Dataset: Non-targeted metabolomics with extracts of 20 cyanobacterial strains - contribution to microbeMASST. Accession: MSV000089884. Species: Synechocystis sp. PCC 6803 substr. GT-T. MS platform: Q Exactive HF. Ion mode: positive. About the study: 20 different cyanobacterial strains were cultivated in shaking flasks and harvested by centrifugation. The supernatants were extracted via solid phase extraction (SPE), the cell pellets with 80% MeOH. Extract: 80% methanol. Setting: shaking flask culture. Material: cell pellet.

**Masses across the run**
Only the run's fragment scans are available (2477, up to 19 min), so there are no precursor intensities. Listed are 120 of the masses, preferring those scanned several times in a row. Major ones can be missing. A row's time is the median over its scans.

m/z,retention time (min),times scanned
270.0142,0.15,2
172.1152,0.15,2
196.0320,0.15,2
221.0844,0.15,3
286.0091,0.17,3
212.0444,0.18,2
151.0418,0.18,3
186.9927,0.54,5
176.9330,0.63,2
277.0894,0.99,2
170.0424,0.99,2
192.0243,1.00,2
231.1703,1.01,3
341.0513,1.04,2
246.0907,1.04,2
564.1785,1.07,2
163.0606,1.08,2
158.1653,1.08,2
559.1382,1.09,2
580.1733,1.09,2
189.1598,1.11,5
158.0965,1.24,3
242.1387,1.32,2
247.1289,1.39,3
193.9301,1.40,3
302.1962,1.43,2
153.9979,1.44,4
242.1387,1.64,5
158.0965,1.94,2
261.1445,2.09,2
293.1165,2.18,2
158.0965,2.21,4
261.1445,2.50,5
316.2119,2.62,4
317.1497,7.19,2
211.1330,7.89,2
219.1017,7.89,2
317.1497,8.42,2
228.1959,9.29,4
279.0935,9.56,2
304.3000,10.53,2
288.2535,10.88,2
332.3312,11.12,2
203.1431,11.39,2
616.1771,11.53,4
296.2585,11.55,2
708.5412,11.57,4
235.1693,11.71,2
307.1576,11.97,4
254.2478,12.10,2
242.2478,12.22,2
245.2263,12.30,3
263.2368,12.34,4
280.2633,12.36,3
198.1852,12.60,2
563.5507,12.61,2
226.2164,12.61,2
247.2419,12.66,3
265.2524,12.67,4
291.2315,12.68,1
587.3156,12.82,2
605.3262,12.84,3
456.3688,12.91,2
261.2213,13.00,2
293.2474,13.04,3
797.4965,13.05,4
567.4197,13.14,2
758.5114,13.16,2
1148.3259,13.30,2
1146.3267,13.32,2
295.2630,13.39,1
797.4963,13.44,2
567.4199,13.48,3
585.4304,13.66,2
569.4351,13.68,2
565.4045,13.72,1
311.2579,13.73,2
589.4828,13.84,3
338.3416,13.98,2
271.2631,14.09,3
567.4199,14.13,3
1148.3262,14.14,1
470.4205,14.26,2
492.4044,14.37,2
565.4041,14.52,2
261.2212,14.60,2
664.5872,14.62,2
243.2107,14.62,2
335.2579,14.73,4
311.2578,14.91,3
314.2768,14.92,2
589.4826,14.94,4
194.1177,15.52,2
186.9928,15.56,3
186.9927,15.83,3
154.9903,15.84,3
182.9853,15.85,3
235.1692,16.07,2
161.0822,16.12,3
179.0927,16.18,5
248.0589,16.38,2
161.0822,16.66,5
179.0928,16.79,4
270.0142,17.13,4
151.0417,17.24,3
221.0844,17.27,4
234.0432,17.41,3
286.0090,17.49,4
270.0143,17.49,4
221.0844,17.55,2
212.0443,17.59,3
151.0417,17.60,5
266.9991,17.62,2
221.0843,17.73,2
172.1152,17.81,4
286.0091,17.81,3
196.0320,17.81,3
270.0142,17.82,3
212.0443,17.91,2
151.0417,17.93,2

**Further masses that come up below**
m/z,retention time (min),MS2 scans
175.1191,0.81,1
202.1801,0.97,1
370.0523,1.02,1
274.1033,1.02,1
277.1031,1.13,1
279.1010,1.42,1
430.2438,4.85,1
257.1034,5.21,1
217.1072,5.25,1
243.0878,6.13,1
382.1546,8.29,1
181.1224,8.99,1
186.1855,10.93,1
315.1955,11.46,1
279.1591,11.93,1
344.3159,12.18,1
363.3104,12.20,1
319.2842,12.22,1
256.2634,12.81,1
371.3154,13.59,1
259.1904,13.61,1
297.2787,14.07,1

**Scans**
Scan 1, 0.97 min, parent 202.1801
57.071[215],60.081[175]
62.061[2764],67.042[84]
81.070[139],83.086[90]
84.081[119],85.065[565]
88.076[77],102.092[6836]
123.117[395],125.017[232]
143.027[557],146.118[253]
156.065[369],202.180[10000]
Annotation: Neutral formula C11H23NO2 ([M+H]+); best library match 4-Hydroxy-1-(2-hydroxyethyl)-2,2,6,6-tetramethylpiperidine, SMILES CC1(C)CC(O)CC(C)(C)N1CCO.
Peak assignments: 202.180: precursor; 146.118: C7H16NO2+ loss of C4H8; 123.117: C9H15+; 102.092: C5H12NO+; 88.076: C4H10NO+; 85.065: C5H9O+; 84.081: C5H10N+ tetrahydropyridinium (piperidine type); 83.086: C6H11+; 81.070: C6H9+; 62.061: C2H8NO+

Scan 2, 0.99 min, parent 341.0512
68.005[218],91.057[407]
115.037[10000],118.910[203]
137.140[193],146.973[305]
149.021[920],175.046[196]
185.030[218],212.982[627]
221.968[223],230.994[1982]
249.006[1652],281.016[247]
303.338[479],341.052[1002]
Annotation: Likely O=S(=O)(O)CC1OC(OCC(O)CO)C(O)C(O)C1O or a close isomer (C9H18O10S, [M+Na]+).
Peak assignments: 341.052: precursor; 249.006: C6H10NaO7S+ loss of C3H8O3; 115.037: C3H8NaO3+; 91.057: C4H11S+

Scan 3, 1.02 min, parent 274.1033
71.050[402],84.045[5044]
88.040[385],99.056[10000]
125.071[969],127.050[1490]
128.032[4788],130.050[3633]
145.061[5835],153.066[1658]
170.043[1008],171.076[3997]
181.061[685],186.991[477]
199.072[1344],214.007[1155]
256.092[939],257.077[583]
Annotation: Tentatively C=C(NC(=O)CCC(N)C(=O)O)C(=O)NCC(=O)O (C10H15N3O6, [M+H]+). Class: Carboxylic acids and derivatives.
Peak assignments: 257.077: C10H13N2O6+ loss of NH3; 199.072: C8H11N2O4+ loss of C2H5NO2; 181.061: C8H9N2O3+ loss of C2H7NO3; 171.076: C7H11N2O3+; 153.066: C7H9N2O2+; 145.061: C5H9N2O3+; 130.050: C5H8NO3+; 127.050: C5H7N2O2+; 125.071: C6H9N2O+; 99.056: C4H7N2O+; 84.045: C4H6NO+; 71.050: C4H7O+
Chance of each structure for C10H15N3O6 [M+H]+: C=C(NC(=O)CCC(N)C(=O)O)C(=O)NCC(=O)O 52%; none of these 48%

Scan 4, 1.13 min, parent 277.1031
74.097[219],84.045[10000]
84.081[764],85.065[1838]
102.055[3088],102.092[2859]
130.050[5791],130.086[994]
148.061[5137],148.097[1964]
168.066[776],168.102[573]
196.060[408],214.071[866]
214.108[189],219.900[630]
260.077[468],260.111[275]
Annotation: Tentatively Glu-glu, NC(CCC(=O)O)C(=O)NC(CCC(=O)O)C(=O)O or a related isomer (C10H16N2O7, [M+H]+). Class: Carboxylic acids and derivatives.
Peak assignments: 260.077: C10H14NO7+ loss of NH3; 214.071: C9H12NO5+ loss of CH5NO2; 196.060: C9H10NO4+; 168.102: C9H14NO2+; 168.066: C8H10NO3+; 148.097: C6H14NO3+; 148.061: C5H10NO4+; 130.086: C6H12NO2+; 130.050: C5H8NO3+; 102.092: C5H12NO+; 102.055: C4H8NO2+; 85.065: C5H9O+; 84.081: C5H10N+; 84.045: C4H6NO+

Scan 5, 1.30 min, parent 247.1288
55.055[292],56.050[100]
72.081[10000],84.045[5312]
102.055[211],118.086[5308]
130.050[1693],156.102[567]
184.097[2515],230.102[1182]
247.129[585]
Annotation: Likely gamma-glutamylvaline, CC(C)C(NC(=O)CCC(N)C(=O)O)C(=O)O (C10H18N2O5, [M+H]+).
Peak assignments: 247.129: precursor; 230.102: C10H16NO5+ loss of NH3; 184.097: C9H14NO3+ loss of CH5NO2; 156.102: C8H14NO2+ loss of C2H5NO3; 130.050: C5H8NO3+ (*C(=O)CCC(N)C(=O)O); 118.086: C5H12NO2+ (*NC(C(=O)O)C(C)C); 84.045: C4H6NO+; 72.081: C4H10N+ valine immonium
Chance of each structure for C10H18N2O5 [M+H]+: gamma-glutamylvaline, CC(C)C(NC(=O)CCC(N)C(=O)O)C(=O)O 71%; 2-amino-5-[[(1S)-1-carboxybutyl]amino]-5-oxopentanoic acid, CCCC(NC(=O)CCC(N)C(=O)O)C(=O)O 4%; none of these 25%

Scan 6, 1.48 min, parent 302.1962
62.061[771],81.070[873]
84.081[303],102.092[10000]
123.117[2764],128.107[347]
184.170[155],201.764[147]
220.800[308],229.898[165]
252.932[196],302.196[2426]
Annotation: Tentatively CC1(C)CC(OC(=O)CCC(=O)O)CC(C)(C)N1CCO (C15H27NO5, [M+H]+).
Peak assignments: 302.196: precursor; 123.117: C9H15+; 102.092: C5H12NO+; 81.070: C6H9+; 62.061: C2H8NO+
Chance of each structure for C15H27NO5 [M+H]+: CC1(C)CC(OC(=O)CCC(=O)O)CC(C)(C)N1CCO 65%; CC1(C)CC(O)CC(C)(C)N1CCOC(=O)CCC(=O)O 5%; CCON1C(C)(C)CC(OC(=O)CCC(=O)O)CC1(C)C 4%; CC(O)N1C(C)(C)CC(OC(=O)CCC(=O)O)CC1(C)C 3%; none of these 23%

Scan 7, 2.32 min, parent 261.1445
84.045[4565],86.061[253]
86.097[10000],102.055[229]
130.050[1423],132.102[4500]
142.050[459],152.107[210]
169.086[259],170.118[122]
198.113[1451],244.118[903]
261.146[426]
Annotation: Level 2: gamma-Glutamylleucine | C11H20N2O5 | [M+H]+ | O=C(O)C(N)CCC(=O)NC(CC(C)C)C(=O)O No standard was run, so an isomer is possible.
Peak assignments: 261.146: precursor; 244.118: C11H18NO5+ loss of NH3; 198.113: C10H16NO3+ loss of CH5NO2; 170.118: C9H16NO2+ loss of C2H5NO3; 169.086: C9H13O3+ loss of C2H8N2O2; 152.107: C9H14NO+; 142.050: C6H8NO3+; 132.102: C6H14NO2+; 130.050: C5H8NO3+; 102.055: C4H8NO2+; 86.097: C5H12N+; 86.061: C4H8NO+; 84.045: C4H6NO+

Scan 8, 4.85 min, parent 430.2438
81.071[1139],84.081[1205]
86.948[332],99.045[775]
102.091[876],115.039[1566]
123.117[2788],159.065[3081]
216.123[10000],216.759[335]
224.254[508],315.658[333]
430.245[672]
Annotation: Likely COC(=O)CCC(=O)OCCN1C(C)(C)CC(OC(=O)CCC(=O)OC)CC1(C)C (C21H35NO8, [M+H]+). Class: Carboxylic acids and derivatives.
Peak assignments: 430.245: precursor; 216.123: C10H18NO4+; 159.065: C7H11O4+ (*CCOC(=O)CCC(=O)OC); 123.117: C9H15+; 115.039: C5H7O3+ (*C(=O)CCC(=O)OC); 102.091: C5H12NO+; 99.045: C5H7O2+; 84.081: C5H10N+ tetrahydropyridinium (piperidine type); 81.071: C6H9+
Chance of each structure for C21H35NO8 [M+H]+: COC(=O)CCC(=O)OCCN1C(C)(C)CC(OC(=O)CCC(=O)OC)CC1(C)C 77%; none of these 23%

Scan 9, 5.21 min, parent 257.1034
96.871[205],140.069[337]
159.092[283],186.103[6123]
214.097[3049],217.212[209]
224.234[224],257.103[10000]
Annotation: Likely Lumiflavin, Cc1cc2nc3c(O)nc(=O)nc-3n(C)c2cc1C (C13H12N4O2, [M+H]+). Class: Pteridines and derivatives.
Peak assignments: 257.103: precursor; 214.097: C12H12N3O+ loss of HNCO; 186.103: C11H12N3+ loss of C2HNO2; 159.092: C10H11N2+ loss of C3H2N2O2
Chance of each structure for C13H12N4O2 [M+H]+: Lumiflavin, Cc1cc2nc3c(O)nc(=O)nc-3n(C)c2cc1C 81%; none of these 19%

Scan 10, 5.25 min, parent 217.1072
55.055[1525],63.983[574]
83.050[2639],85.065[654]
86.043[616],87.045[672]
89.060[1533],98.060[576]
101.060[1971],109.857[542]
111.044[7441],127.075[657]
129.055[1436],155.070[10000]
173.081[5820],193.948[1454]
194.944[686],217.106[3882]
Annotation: Tentatively Lactone G (AA-DEG), O=C1CCCCC(=O)OCCOCCO1 (C10H16O5, [M+H]+).
Peak assignments: 217.106: precursor; 173.081: C8H13O4+ loss of C2H4O; 155.070: C8H11O3+ loss of C2H6O2; 129.055: C6H9O3+ loss of C4H8O2; 127.075: C7H11O2+ loss of C3H6O3; 111.044: C6H7O2+; 101.060: C5H9O2+; 89.060: C4H9O2+; 87.045: C4H7O2+; 85.065: C5H9O+; 83.050: C5H7O+; 55.055: C4H7+
Chance of each structure for C10H16O5 [M+H]+: Lactone G (AA-DEG), O=C1CCCCC(=O)OCCOCCO1 61%; none of these 39%

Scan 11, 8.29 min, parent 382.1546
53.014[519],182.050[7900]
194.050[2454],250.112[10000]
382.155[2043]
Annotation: Likely CSc1nc(NCC=C(C)C)c2ncn(C3OC(CO)C(O)C3O)c2n1 (C16H23N5O4S, [M+H]+). Class: Purine nucleosides.
Peak assignments: 382.155: precursor; 194.050: C7H8N5S+; 182.050: C6H8N5S+; 53.014: C2HN2+
Chance of each structure for C16H23N5O4S [M+H]+: CSc1nc(NCC=C(C)C)c2ncn(C3OC(CO)C(O)C3O)c2n1 77%; none of these 23%

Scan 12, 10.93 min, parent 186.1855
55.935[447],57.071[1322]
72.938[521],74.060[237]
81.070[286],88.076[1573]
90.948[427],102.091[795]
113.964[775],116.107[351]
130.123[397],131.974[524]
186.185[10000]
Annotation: Tentatively undecanamide, CCCCCCCCCCC(N)=O or a related isomer (C11H23NO, [M+H]+).
Peak assignments: 186.185: precursor; 130.123: C7H16NO+ loss of C4H8; 116.107: C6H14NO+ loss of C5H10; 102.091: C5H12NO+ loss of C6H12; 88.076: C4H10NO+ loss of C7H14; 81.070: C6H9+; 74.060: C3H8NO+; 57.071: C4H9+

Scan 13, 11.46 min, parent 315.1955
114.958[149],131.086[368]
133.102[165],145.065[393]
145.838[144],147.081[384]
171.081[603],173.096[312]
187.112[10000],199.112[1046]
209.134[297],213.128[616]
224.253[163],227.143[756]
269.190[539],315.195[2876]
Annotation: [M+H]+, C20H26O3, CC(C)c1ccc2c(c1)C(=O)CC1C(C)(C(=O)O)CCCC21C, 1,4a-dimethyl-9-oxo-7-propan-2-yl-3,4,10,10a-tetrahydro-2H-phenanthrene-1-carboxylic acid [level 2]. Belongs to Lipids and lipid-like molecules > Prenol lipids.
Peak assignments: 315.195: precursor; 269.190: C19H25O+ loss of CH2O2; 227.143: C16H19O+ loss of C4H8O2; 213.128: C15H17O+; 209.134: C16H17+; 199.112: C14H15O+; 187.112: C13H15O+; 173.096: C12H13O+; 171.081: C12H11O+; 147.081: C10H11O+; 145.065: C10H9O+; 131.086: C10H11+

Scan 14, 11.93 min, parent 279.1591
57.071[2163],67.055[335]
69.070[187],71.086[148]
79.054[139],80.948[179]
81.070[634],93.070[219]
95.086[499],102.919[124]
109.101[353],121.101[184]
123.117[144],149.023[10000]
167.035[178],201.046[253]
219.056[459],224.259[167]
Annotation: Tentatively Dibutyl phthalate, CCCCOC(=O)c1ccccc1C(=O)OCCCC or a related isomer (C16H22O4, [M+H]+). Class: Benzene and substituted derivatives.
Peak assignments: 149.023: C8H5O3+; 95.086: C7H11+; 81.070: C6H9+; 57.071: C4H9+

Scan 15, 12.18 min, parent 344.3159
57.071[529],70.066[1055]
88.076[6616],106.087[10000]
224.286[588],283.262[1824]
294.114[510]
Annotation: Likely N,N-bis(2-hydroxyethyl)hexadecanamide, CCCCCCCCCCCCCCCC(=O)N(CCO)CCO or a close isomer (C20H41NO3, [M+H]+).
Peak assignments: 106.087: C4H12NO2+; 88.076: C4H10NO+; 70.066: C4H8N+; 57.071: C4H9+

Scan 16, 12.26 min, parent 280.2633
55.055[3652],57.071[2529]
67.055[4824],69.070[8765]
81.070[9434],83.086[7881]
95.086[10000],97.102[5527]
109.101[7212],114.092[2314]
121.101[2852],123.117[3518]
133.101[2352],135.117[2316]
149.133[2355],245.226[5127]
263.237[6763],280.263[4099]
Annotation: Tentatively the lipid FA 18:2 amide (C18H33NO, [M+H]+).
Peak assignments: 280.263: precursor; 263.237: C18H31O+ loss of NH3; 245.226: C18H29+ loss of H2O + NH3; 149.133: C11H17+; 135.117: C10H15+; 133.101: C10H13+; 123.117: C9H15+; 121.101: C9H13+; 114.092: C6H12NO+; 109.101: C8H13+; 97.102: C7H13+; 95.086: C7H11+; 83.086: C6H11+; 81.070: C6H9+; 69.070: C5H9+; 67.055: C5H7+; 57.071: C4H9+; 55.055: C4H7+

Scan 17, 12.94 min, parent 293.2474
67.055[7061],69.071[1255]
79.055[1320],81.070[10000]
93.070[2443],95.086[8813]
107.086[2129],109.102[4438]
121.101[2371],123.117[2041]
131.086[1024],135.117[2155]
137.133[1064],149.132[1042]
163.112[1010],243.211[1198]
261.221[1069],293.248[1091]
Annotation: Tentatively the lipid FA 18:3 methyl ester (C19H32O2, [M+H]+).
Peak assignments: 293.248: precursor; 243.211: C18H27+; 163.112: C11H15O+; 149.132: C11H17+; 137.133: C10H17+; 135.117: C10H15+; 131.086: C10H11+; 123.117: C9H15+; 121.101: C9H13+; 109.102: C8H13+; 107.086: C8H11+; 95.086: C7H11+; 93.070: C7H9+; 81.070: C6H9+; 79.055: C6H7+; 69.071: C5H9+; 67.055: C5H7+

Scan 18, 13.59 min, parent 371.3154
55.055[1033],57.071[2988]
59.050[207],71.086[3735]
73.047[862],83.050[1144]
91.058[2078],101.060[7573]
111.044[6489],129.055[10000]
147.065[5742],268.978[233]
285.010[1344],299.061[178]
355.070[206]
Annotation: Di(2-ethylhexyl) adipate, C22H42O4, [M+H]+, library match (level 2). SMILES C(=O)(CCCCC(=O)OCC(CC)CCCC)OCC(CC)CCCC. (Lipids and lipid-like molecules / Fatty Acyls).
Peak assignments: 147.065: C6H11O4+; 129.055: C6H9O3+; 111.044: C6H7O2+; 101.060: C5H9O2+; 83.050: C5H7O+; 71.086: C5H11+; 57.071: C4H9+ (*CCCC); 55.055: C4H7+

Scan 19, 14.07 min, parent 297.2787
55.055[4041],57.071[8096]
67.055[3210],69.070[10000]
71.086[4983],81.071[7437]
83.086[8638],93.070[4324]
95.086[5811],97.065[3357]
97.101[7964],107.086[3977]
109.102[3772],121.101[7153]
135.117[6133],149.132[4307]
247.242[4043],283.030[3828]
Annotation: Tentatively the lipid FA 18:1 methyl ester (C19H36O2, [M+H]+).
Peak assignments: 247.242: C18H31+; 149.132: C11H17+; 135.117: C10H15+; 121.101: C9H13+; 109.102: C8H13+; 107.086: C8H11+; 97.101: C7H13+; 97.065: C6H9O+; 95.086: C7H11+; 93.070: C7H9+; 83.086: C6H11+; 81.071: C6H9+; 71.086: C5H11+; 69.070: C5H9+; 67.055: C5H7+; 57.071: C4H9+; 55.055: C4H7+

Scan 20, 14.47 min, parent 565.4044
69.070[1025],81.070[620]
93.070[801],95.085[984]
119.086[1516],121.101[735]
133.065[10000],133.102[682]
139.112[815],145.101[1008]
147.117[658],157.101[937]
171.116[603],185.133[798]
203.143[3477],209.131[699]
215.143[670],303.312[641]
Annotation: Likely Canthaxanthin (Euglenanone), CC(C=CC=C(C)C=CC1=C(C)C(=O)CCC1(C)C)=CC=CC=C(C)C=CC=C(C)C=CC1=C(C)C(=O)CCC1(C)C (C40H52O2, [M+H]+).
Peak assignments: 215.143: C15H19O+; 203.143: C14H19O+ (*C=C(C)C=CC1=C(C)C(=O)CCC1(C)C); 185.133: C14H17+; 157.101: C12H13+; 147.117: C11H15+; 145.101: C11H13+; 139.112: C9H15O+ (*C1=C(C)C(=O)CCC1(C)C); 133.102: C10H13+; 133.065: C9H9O+; 121.101: C9H13+; 119.086: C9H11+; 95.085: C7H11+; 93.070: C7H9+; 81.070: C6H9+; 69.070: C5H9+
Chance of each structure for C40H52O2 [M+H]+: Canthaxanthin (Euglenanone), CC(C=CC=C(C)C=CC1=C(C)C(=O)CCC1(C)C)=CC=CC=C(C)C=CC=C(C)C=CC1=C(C)C(=O)CCC1(C)C 72%; CC(C=CC=C(C)C=CC1=CC(=O)C(C)CC1(C)C)=CC=CC=C(C)C=CC=C(C)C=CC1=C(C)C(=O)CCC1(C)C 5%; CC(C=CC=C(C)C=CC1=C(C)C(=O)CCC1(C)C)=CC=CC=C(C)C=CC=C(C)C=CC1C=C(C)C(=O)CC1(C)C 3%; none of these 20%

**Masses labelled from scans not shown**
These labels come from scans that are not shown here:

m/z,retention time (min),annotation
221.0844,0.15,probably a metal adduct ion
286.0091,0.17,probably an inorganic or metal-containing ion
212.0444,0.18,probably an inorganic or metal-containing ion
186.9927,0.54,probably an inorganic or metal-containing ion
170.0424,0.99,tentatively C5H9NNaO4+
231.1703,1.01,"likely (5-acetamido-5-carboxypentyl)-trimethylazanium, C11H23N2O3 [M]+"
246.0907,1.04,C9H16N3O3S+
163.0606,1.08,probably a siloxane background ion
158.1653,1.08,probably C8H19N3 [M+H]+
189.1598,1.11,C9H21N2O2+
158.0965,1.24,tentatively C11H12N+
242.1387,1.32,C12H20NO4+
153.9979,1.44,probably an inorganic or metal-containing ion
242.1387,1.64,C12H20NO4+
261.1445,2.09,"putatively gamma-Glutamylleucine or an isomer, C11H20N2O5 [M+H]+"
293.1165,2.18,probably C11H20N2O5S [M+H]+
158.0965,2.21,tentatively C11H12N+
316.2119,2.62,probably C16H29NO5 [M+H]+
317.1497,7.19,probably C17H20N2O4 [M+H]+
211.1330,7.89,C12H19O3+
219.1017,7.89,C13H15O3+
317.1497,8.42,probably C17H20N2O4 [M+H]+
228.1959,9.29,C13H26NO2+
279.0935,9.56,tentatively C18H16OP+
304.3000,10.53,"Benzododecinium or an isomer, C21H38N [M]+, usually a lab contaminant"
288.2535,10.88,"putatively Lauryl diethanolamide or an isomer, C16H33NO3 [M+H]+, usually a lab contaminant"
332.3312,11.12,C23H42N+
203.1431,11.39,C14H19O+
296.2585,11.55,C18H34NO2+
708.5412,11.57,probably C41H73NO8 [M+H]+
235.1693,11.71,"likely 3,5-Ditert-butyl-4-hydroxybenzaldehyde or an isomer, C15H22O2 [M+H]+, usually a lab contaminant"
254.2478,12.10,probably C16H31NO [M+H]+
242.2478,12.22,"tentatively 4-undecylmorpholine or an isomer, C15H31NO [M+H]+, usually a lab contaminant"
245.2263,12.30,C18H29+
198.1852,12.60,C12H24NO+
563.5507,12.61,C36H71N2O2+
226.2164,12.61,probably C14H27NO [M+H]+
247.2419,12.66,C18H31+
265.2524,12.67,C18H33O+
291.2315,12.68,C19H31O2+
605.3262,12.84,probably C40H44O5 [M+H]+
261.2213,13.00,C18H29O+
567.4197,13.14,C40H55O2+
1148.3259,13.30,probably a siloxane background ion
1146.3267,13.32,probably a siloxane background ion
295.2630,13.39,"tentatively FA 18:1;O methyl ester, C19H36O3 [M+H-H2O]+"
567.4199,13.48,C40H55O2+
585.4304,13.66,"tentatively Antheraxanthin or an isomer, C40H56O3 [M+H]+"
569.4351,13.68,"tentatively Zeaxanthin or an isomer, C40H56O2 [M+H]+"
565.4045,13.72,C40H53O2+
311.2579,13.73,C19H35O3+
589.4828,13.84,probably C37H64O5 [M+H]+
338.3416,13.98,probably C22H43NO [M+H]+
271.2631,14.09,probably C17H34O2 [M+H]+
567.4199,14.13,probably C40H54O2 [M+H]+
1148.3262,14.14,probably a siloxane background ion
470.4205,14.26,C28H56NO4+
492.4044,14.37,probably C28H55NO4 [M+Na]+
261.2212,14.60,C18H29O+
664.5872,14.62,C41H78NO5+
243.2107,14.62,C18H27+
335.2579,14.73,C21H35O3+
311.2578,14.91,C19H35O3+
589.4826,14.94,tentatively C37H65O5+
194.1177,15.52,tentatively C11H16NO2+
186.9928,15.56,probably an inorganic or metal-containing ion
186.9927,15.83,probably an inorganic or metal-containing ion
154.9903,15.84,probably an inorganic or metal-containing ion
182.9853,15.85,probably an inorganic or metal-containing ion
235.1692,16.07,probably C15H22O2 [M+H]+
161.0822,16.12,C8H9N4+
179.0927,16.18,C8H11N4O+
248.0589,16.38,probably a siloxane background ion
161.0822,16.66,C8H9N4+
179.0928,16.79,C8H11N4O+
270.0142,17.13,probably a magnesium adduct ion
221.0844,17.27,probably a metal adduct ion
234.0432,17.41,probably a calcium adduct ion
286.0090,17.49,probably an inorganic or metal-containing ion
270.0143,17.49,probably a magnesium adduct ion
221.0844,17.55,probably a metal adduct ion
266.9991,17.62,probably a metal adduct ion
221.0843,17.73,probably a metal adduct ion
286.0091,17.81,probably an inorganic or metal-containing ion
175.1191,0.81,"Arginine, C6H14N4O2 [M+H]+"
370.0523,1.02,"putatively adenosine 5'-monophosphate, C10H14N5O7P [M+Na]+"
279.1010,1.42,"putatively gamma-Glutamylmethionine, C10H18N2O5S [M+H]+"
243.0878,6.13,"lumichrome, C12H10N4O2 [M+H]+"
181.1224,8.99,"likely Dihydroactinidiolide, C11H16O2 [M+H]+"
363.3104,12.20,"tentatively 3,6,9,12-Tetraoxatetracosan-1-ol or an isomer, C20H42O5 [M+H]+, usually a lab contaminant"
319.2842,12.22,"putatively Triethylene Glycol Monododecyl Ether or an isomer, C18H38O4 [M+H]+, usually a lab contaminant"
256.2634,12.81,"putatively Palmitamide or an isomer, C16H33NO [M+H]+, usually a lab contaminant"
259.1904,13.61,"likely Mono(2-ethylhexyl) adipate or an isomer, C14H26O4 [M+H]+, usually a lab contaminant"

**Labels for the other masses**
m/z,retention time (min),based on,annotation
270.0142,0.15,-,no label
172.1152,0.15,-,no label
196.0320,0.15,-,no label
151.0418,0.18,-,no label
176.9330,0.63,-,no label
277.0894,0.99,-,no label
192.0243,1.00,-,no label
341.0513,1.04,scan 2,"likely O=S(=O)(O)CC1OC(OCC(O)CO)C(O)C(O)C1O or an isomer, C9H18O10S [M+Na]+"
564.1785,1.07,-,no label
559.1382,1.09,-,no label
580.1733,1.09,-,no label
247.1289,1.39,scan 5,"likely gamma-glutamylvaline, C10H18N2O5 [M+H]+"
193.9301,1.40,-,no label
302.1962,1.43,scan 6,"tentatively CC1(C)CC(OC(=O)CCC(=O)O)CC(C)(C)N1CCO, C15H27NO5 [M+H]+, usually a lab contaminant"
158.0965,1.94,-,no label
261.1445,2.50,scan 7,"putatively gamma-Glutamylleucine or an isomer, C11H20N2O5 [M+H]+"
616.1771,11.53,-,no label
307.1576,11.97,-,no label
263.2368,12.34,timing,probably [M+H-NH3]+ of the molecule that gives 280.2633 (tentatively FA 18:2 amide)
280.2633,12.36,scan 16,"tentatively FA 18:2 amide, C18H33NO [M+H]+"
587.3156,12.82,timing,probably [M+H-H2O]+ of the molecule that gives 605.3262 (C40H44O5)
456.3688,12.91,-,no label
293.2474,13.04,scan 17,"tentatively FA 18:3 methyl ester, C19H32O2 [M+H]+"
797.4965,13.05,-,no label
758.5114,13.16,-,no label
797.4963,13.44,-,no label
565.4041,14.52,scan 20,"likely Canthaxanthin (Euglenanone), C40H52O2 [M+H]+"
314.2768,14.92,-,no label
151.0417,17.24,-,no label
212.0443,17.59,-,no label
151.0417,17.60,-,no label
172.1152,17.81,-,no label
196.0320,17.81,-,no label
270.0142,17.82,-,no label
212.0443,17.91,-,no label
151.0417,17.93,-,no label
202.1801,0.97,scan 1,"putatively 4-Hydroxy-1-(2-hydroxyethyl)-2,2,6,6-tetramethylpiperidine, C11H23NO2 [M+H]+, usually a lab contaminant"
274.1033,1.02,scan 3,"tentatively C=C(NC(=O)CCC(N)C(=O)O)C(=O)NCC(=O)O, C10H15N3O6 [M+H]+"
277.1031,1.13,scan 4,"tentatively Glu-glu or an isomer, C10H16N2O7 [M+H]+"
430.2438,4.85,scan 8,"likely COC(=O)CCC(=O)OCCN1C(C)(C)CC(OC(=O)CCC(=O)OC)CC1(C)C, C21H35NO8 [M+H]+, usually a lab contaminant"
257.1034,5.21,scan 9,"likely Lumiflavin, C13H12N4O2 [M+H]+"
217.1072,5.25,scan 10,"tentatively Lactone G (AA-DEG), C10H16O5 [M+H]+, usually a lab contaminant"
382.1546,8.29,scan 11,"likely CSc1nc(NCC=C(C)C)c2ncn(C3OC(CO)C(O)C3O)c2n1, C16H23N5O4S [M+H]+"
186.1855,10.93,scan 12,"tentatively undecanamide or an isomer, C11H23NO [M+H]+"
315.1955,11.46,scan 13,"putatively 1,4a-dimethyl-9-oxo-7-propan-2-yl-3,4,10,10a-tetrahydro-2H-phenanthrene-1-carboxylic acid, C20H26O3 [M+H]+"
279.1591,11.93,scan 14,"tentatively Dibutyl phthalate or an isomer, C16H22O4 [M+H]+, usually a lab contaminant"
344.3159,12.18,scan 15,"likely N,N-bis(2-hydroxyethyl)hexadecanamide or an isomer, C20H41NO3 [M+H]+, usually a lab contaminant"
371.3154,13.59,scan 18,"putatively Di(2-ethylhexyl) adipate, C22H42O4 [M+H]+, usually a lab contaminant"
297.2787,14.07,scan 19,"tentatively FA 18:1 methyl ester, C19H36O2 [M+H]+"

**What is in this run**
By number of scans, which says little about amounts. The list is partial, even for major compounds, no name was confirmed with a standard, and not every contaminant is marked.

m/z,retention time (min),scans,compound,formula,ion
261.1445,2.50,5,putatively gamma-Glutamylleucine or an isomer,C11H20N2O5,[M+H]+
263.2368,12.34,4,tentatively FA 18:2 amide,C18H33NO,probably [M+H-NH3]+
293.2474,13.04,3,tentatively FA 18:3 methyl ester,C19H32O2,[M+H]+
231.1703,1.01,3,likely (5-acetamido-5-carboxypentyl)-trimethylazanium,C11H23N2O3,[M]+
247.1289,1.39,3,likely gamma-glutamylvaline,C10H18N2O5,[M+H]+
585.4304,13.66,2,tentatively Antheraxanthin or an isomer,C40H56O3,[M+H]+
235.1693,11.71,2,"likely 3,5-Ditert-butyl-4-hydroxybenzaldehyde or an isomer, usually a lab contaminant",C15H22O2,[M+H]+
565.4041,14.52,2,likely Canthaxanthin (Euglenanone),C40H52O2,[M+H]+
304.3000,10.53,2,"Benzododecinium or an isomer, usually a lab contaminant",C21H38N,[M]+
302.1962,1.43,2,"tentatively CC1(C)CC(OC(=O)CCC(=O)O)CC(C)(C)N1CCO, usually a lab contaminant",C15H27NO5,[M+H]+
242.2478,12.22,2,"tentatively 4-undecylmorpholine or an isomer, usually a lab contaminant",C15H31NO,[M+H]+
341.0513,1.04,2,likely O=S(=O)(O)CC1OC(OCC(O)CO)C(O)C(O)C1O or an isomer,C9H18O10S,[M+Na]+
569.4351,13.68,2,tentatively Zeaxanthin or an isomer,C40H56O2,[M+H]+
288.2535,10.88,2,"putatively Lauryl diethanolamide or an isomer, usually a lab contaminant",C16H33NO3,[M+H]+
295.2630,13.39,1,tentatively FA 18:1;O methyl ester,C19H36O3,[M+H-H2O]+
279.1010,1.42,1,putatively gamma-Glutamylmethionine,C10H18N2O5S,[M+H]+
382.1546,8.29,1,likely CSc1nc(NCC=C(C)C)c2ncn(C3OC(CO)C(O)C3O)c2n1,C16H23N5O4S,[M+H]+
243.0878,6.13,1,lumichrome,C12H10N4O2,[M+H]+
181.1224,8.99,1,likely Dihydroactinidiolide,C11H16O2,[M+H]+
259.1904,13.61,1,"likely Mono(2-ethylhexyl) adipate or an isomer, usually a lab contaminant",C14H26O4,[M+H]+
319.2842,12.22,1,"putatively Triethylene Glycol Monododecyl Ether or an isomer, usually a lab contaminant",C18H38O4,[M+H]+
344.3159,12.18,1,"likely N,N-bis(2-hydroxyethyl)hexadecanamide or an isomer, usually a lab contaminant",C20H41NO3,[M+H]+
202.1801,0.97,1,"putatively 4-Hydroxy-1-(2-hydroxyethyl)-2,2,6,6-tetramethylpiperidine, usually a lab contaminant",C11H23NO2,[M+H]+
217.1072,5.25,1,"tentatively Lactone G (AA-DEG), usually a lab contaminant",C10H16O5,[M+H]+
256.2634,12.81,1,"putatively Palmitamide or an isomer, usually a lab contaminant",C16H33NO,[M+H]+
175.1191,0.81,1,Arginine,C6H14N4O2,[M+H]+
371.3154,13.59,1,"putatively Di(2-ethylhexyl) adipate, usually a lab contaminant",C22H42O4,[M+H]+
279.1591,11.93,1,"tentatively Dibutyl phthalate or an isomer, usually a lab contaminant",C16H22O4,[M+H]+
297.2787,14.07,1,tentatively FA 18:1 methyl ester,C19H36O2,[M+H]+
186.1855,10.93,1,tentatively undecanamide or an isomer,C11H23NO,[M+H]+
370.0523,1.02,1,putatively adenosine 5'-monophosphate,C10H14N5O7P,[M+Na]+
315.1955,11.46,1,"putatively 1,4a-dimethyl-9-oxo-7-propan-2-yl-3,4,10,10a-tetrahydro-2H-phenanthrene-1-carboxylic acid",C20H26O3,[M+H]+
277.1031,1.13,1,tentatively Glu-glu or an isomer,C10H16N2O7,[M+H]+
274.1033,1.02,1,tentatively C=C(NC(=O)CCC(N)C(=O)O)C(=O)NCC(=O)O,C10H15N3O6,[M+H]+
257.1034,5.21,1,likely Lumiflavin,C13H12N4O2,[M+H]+
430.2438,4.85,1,"likely COC(=O)CCC(=O)OCCN1C(C)(C)CC(OC(=O)CCC(=O)OC)CC1(C)C, usually a lab contaminant",C21H35NO8,[M+H]+
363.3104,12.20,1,"tentatively 3,6,9,12-Tetraoxatetracosan-1-ol or an isomer, usually a lab contaminant",C20H42O5,[M+H]+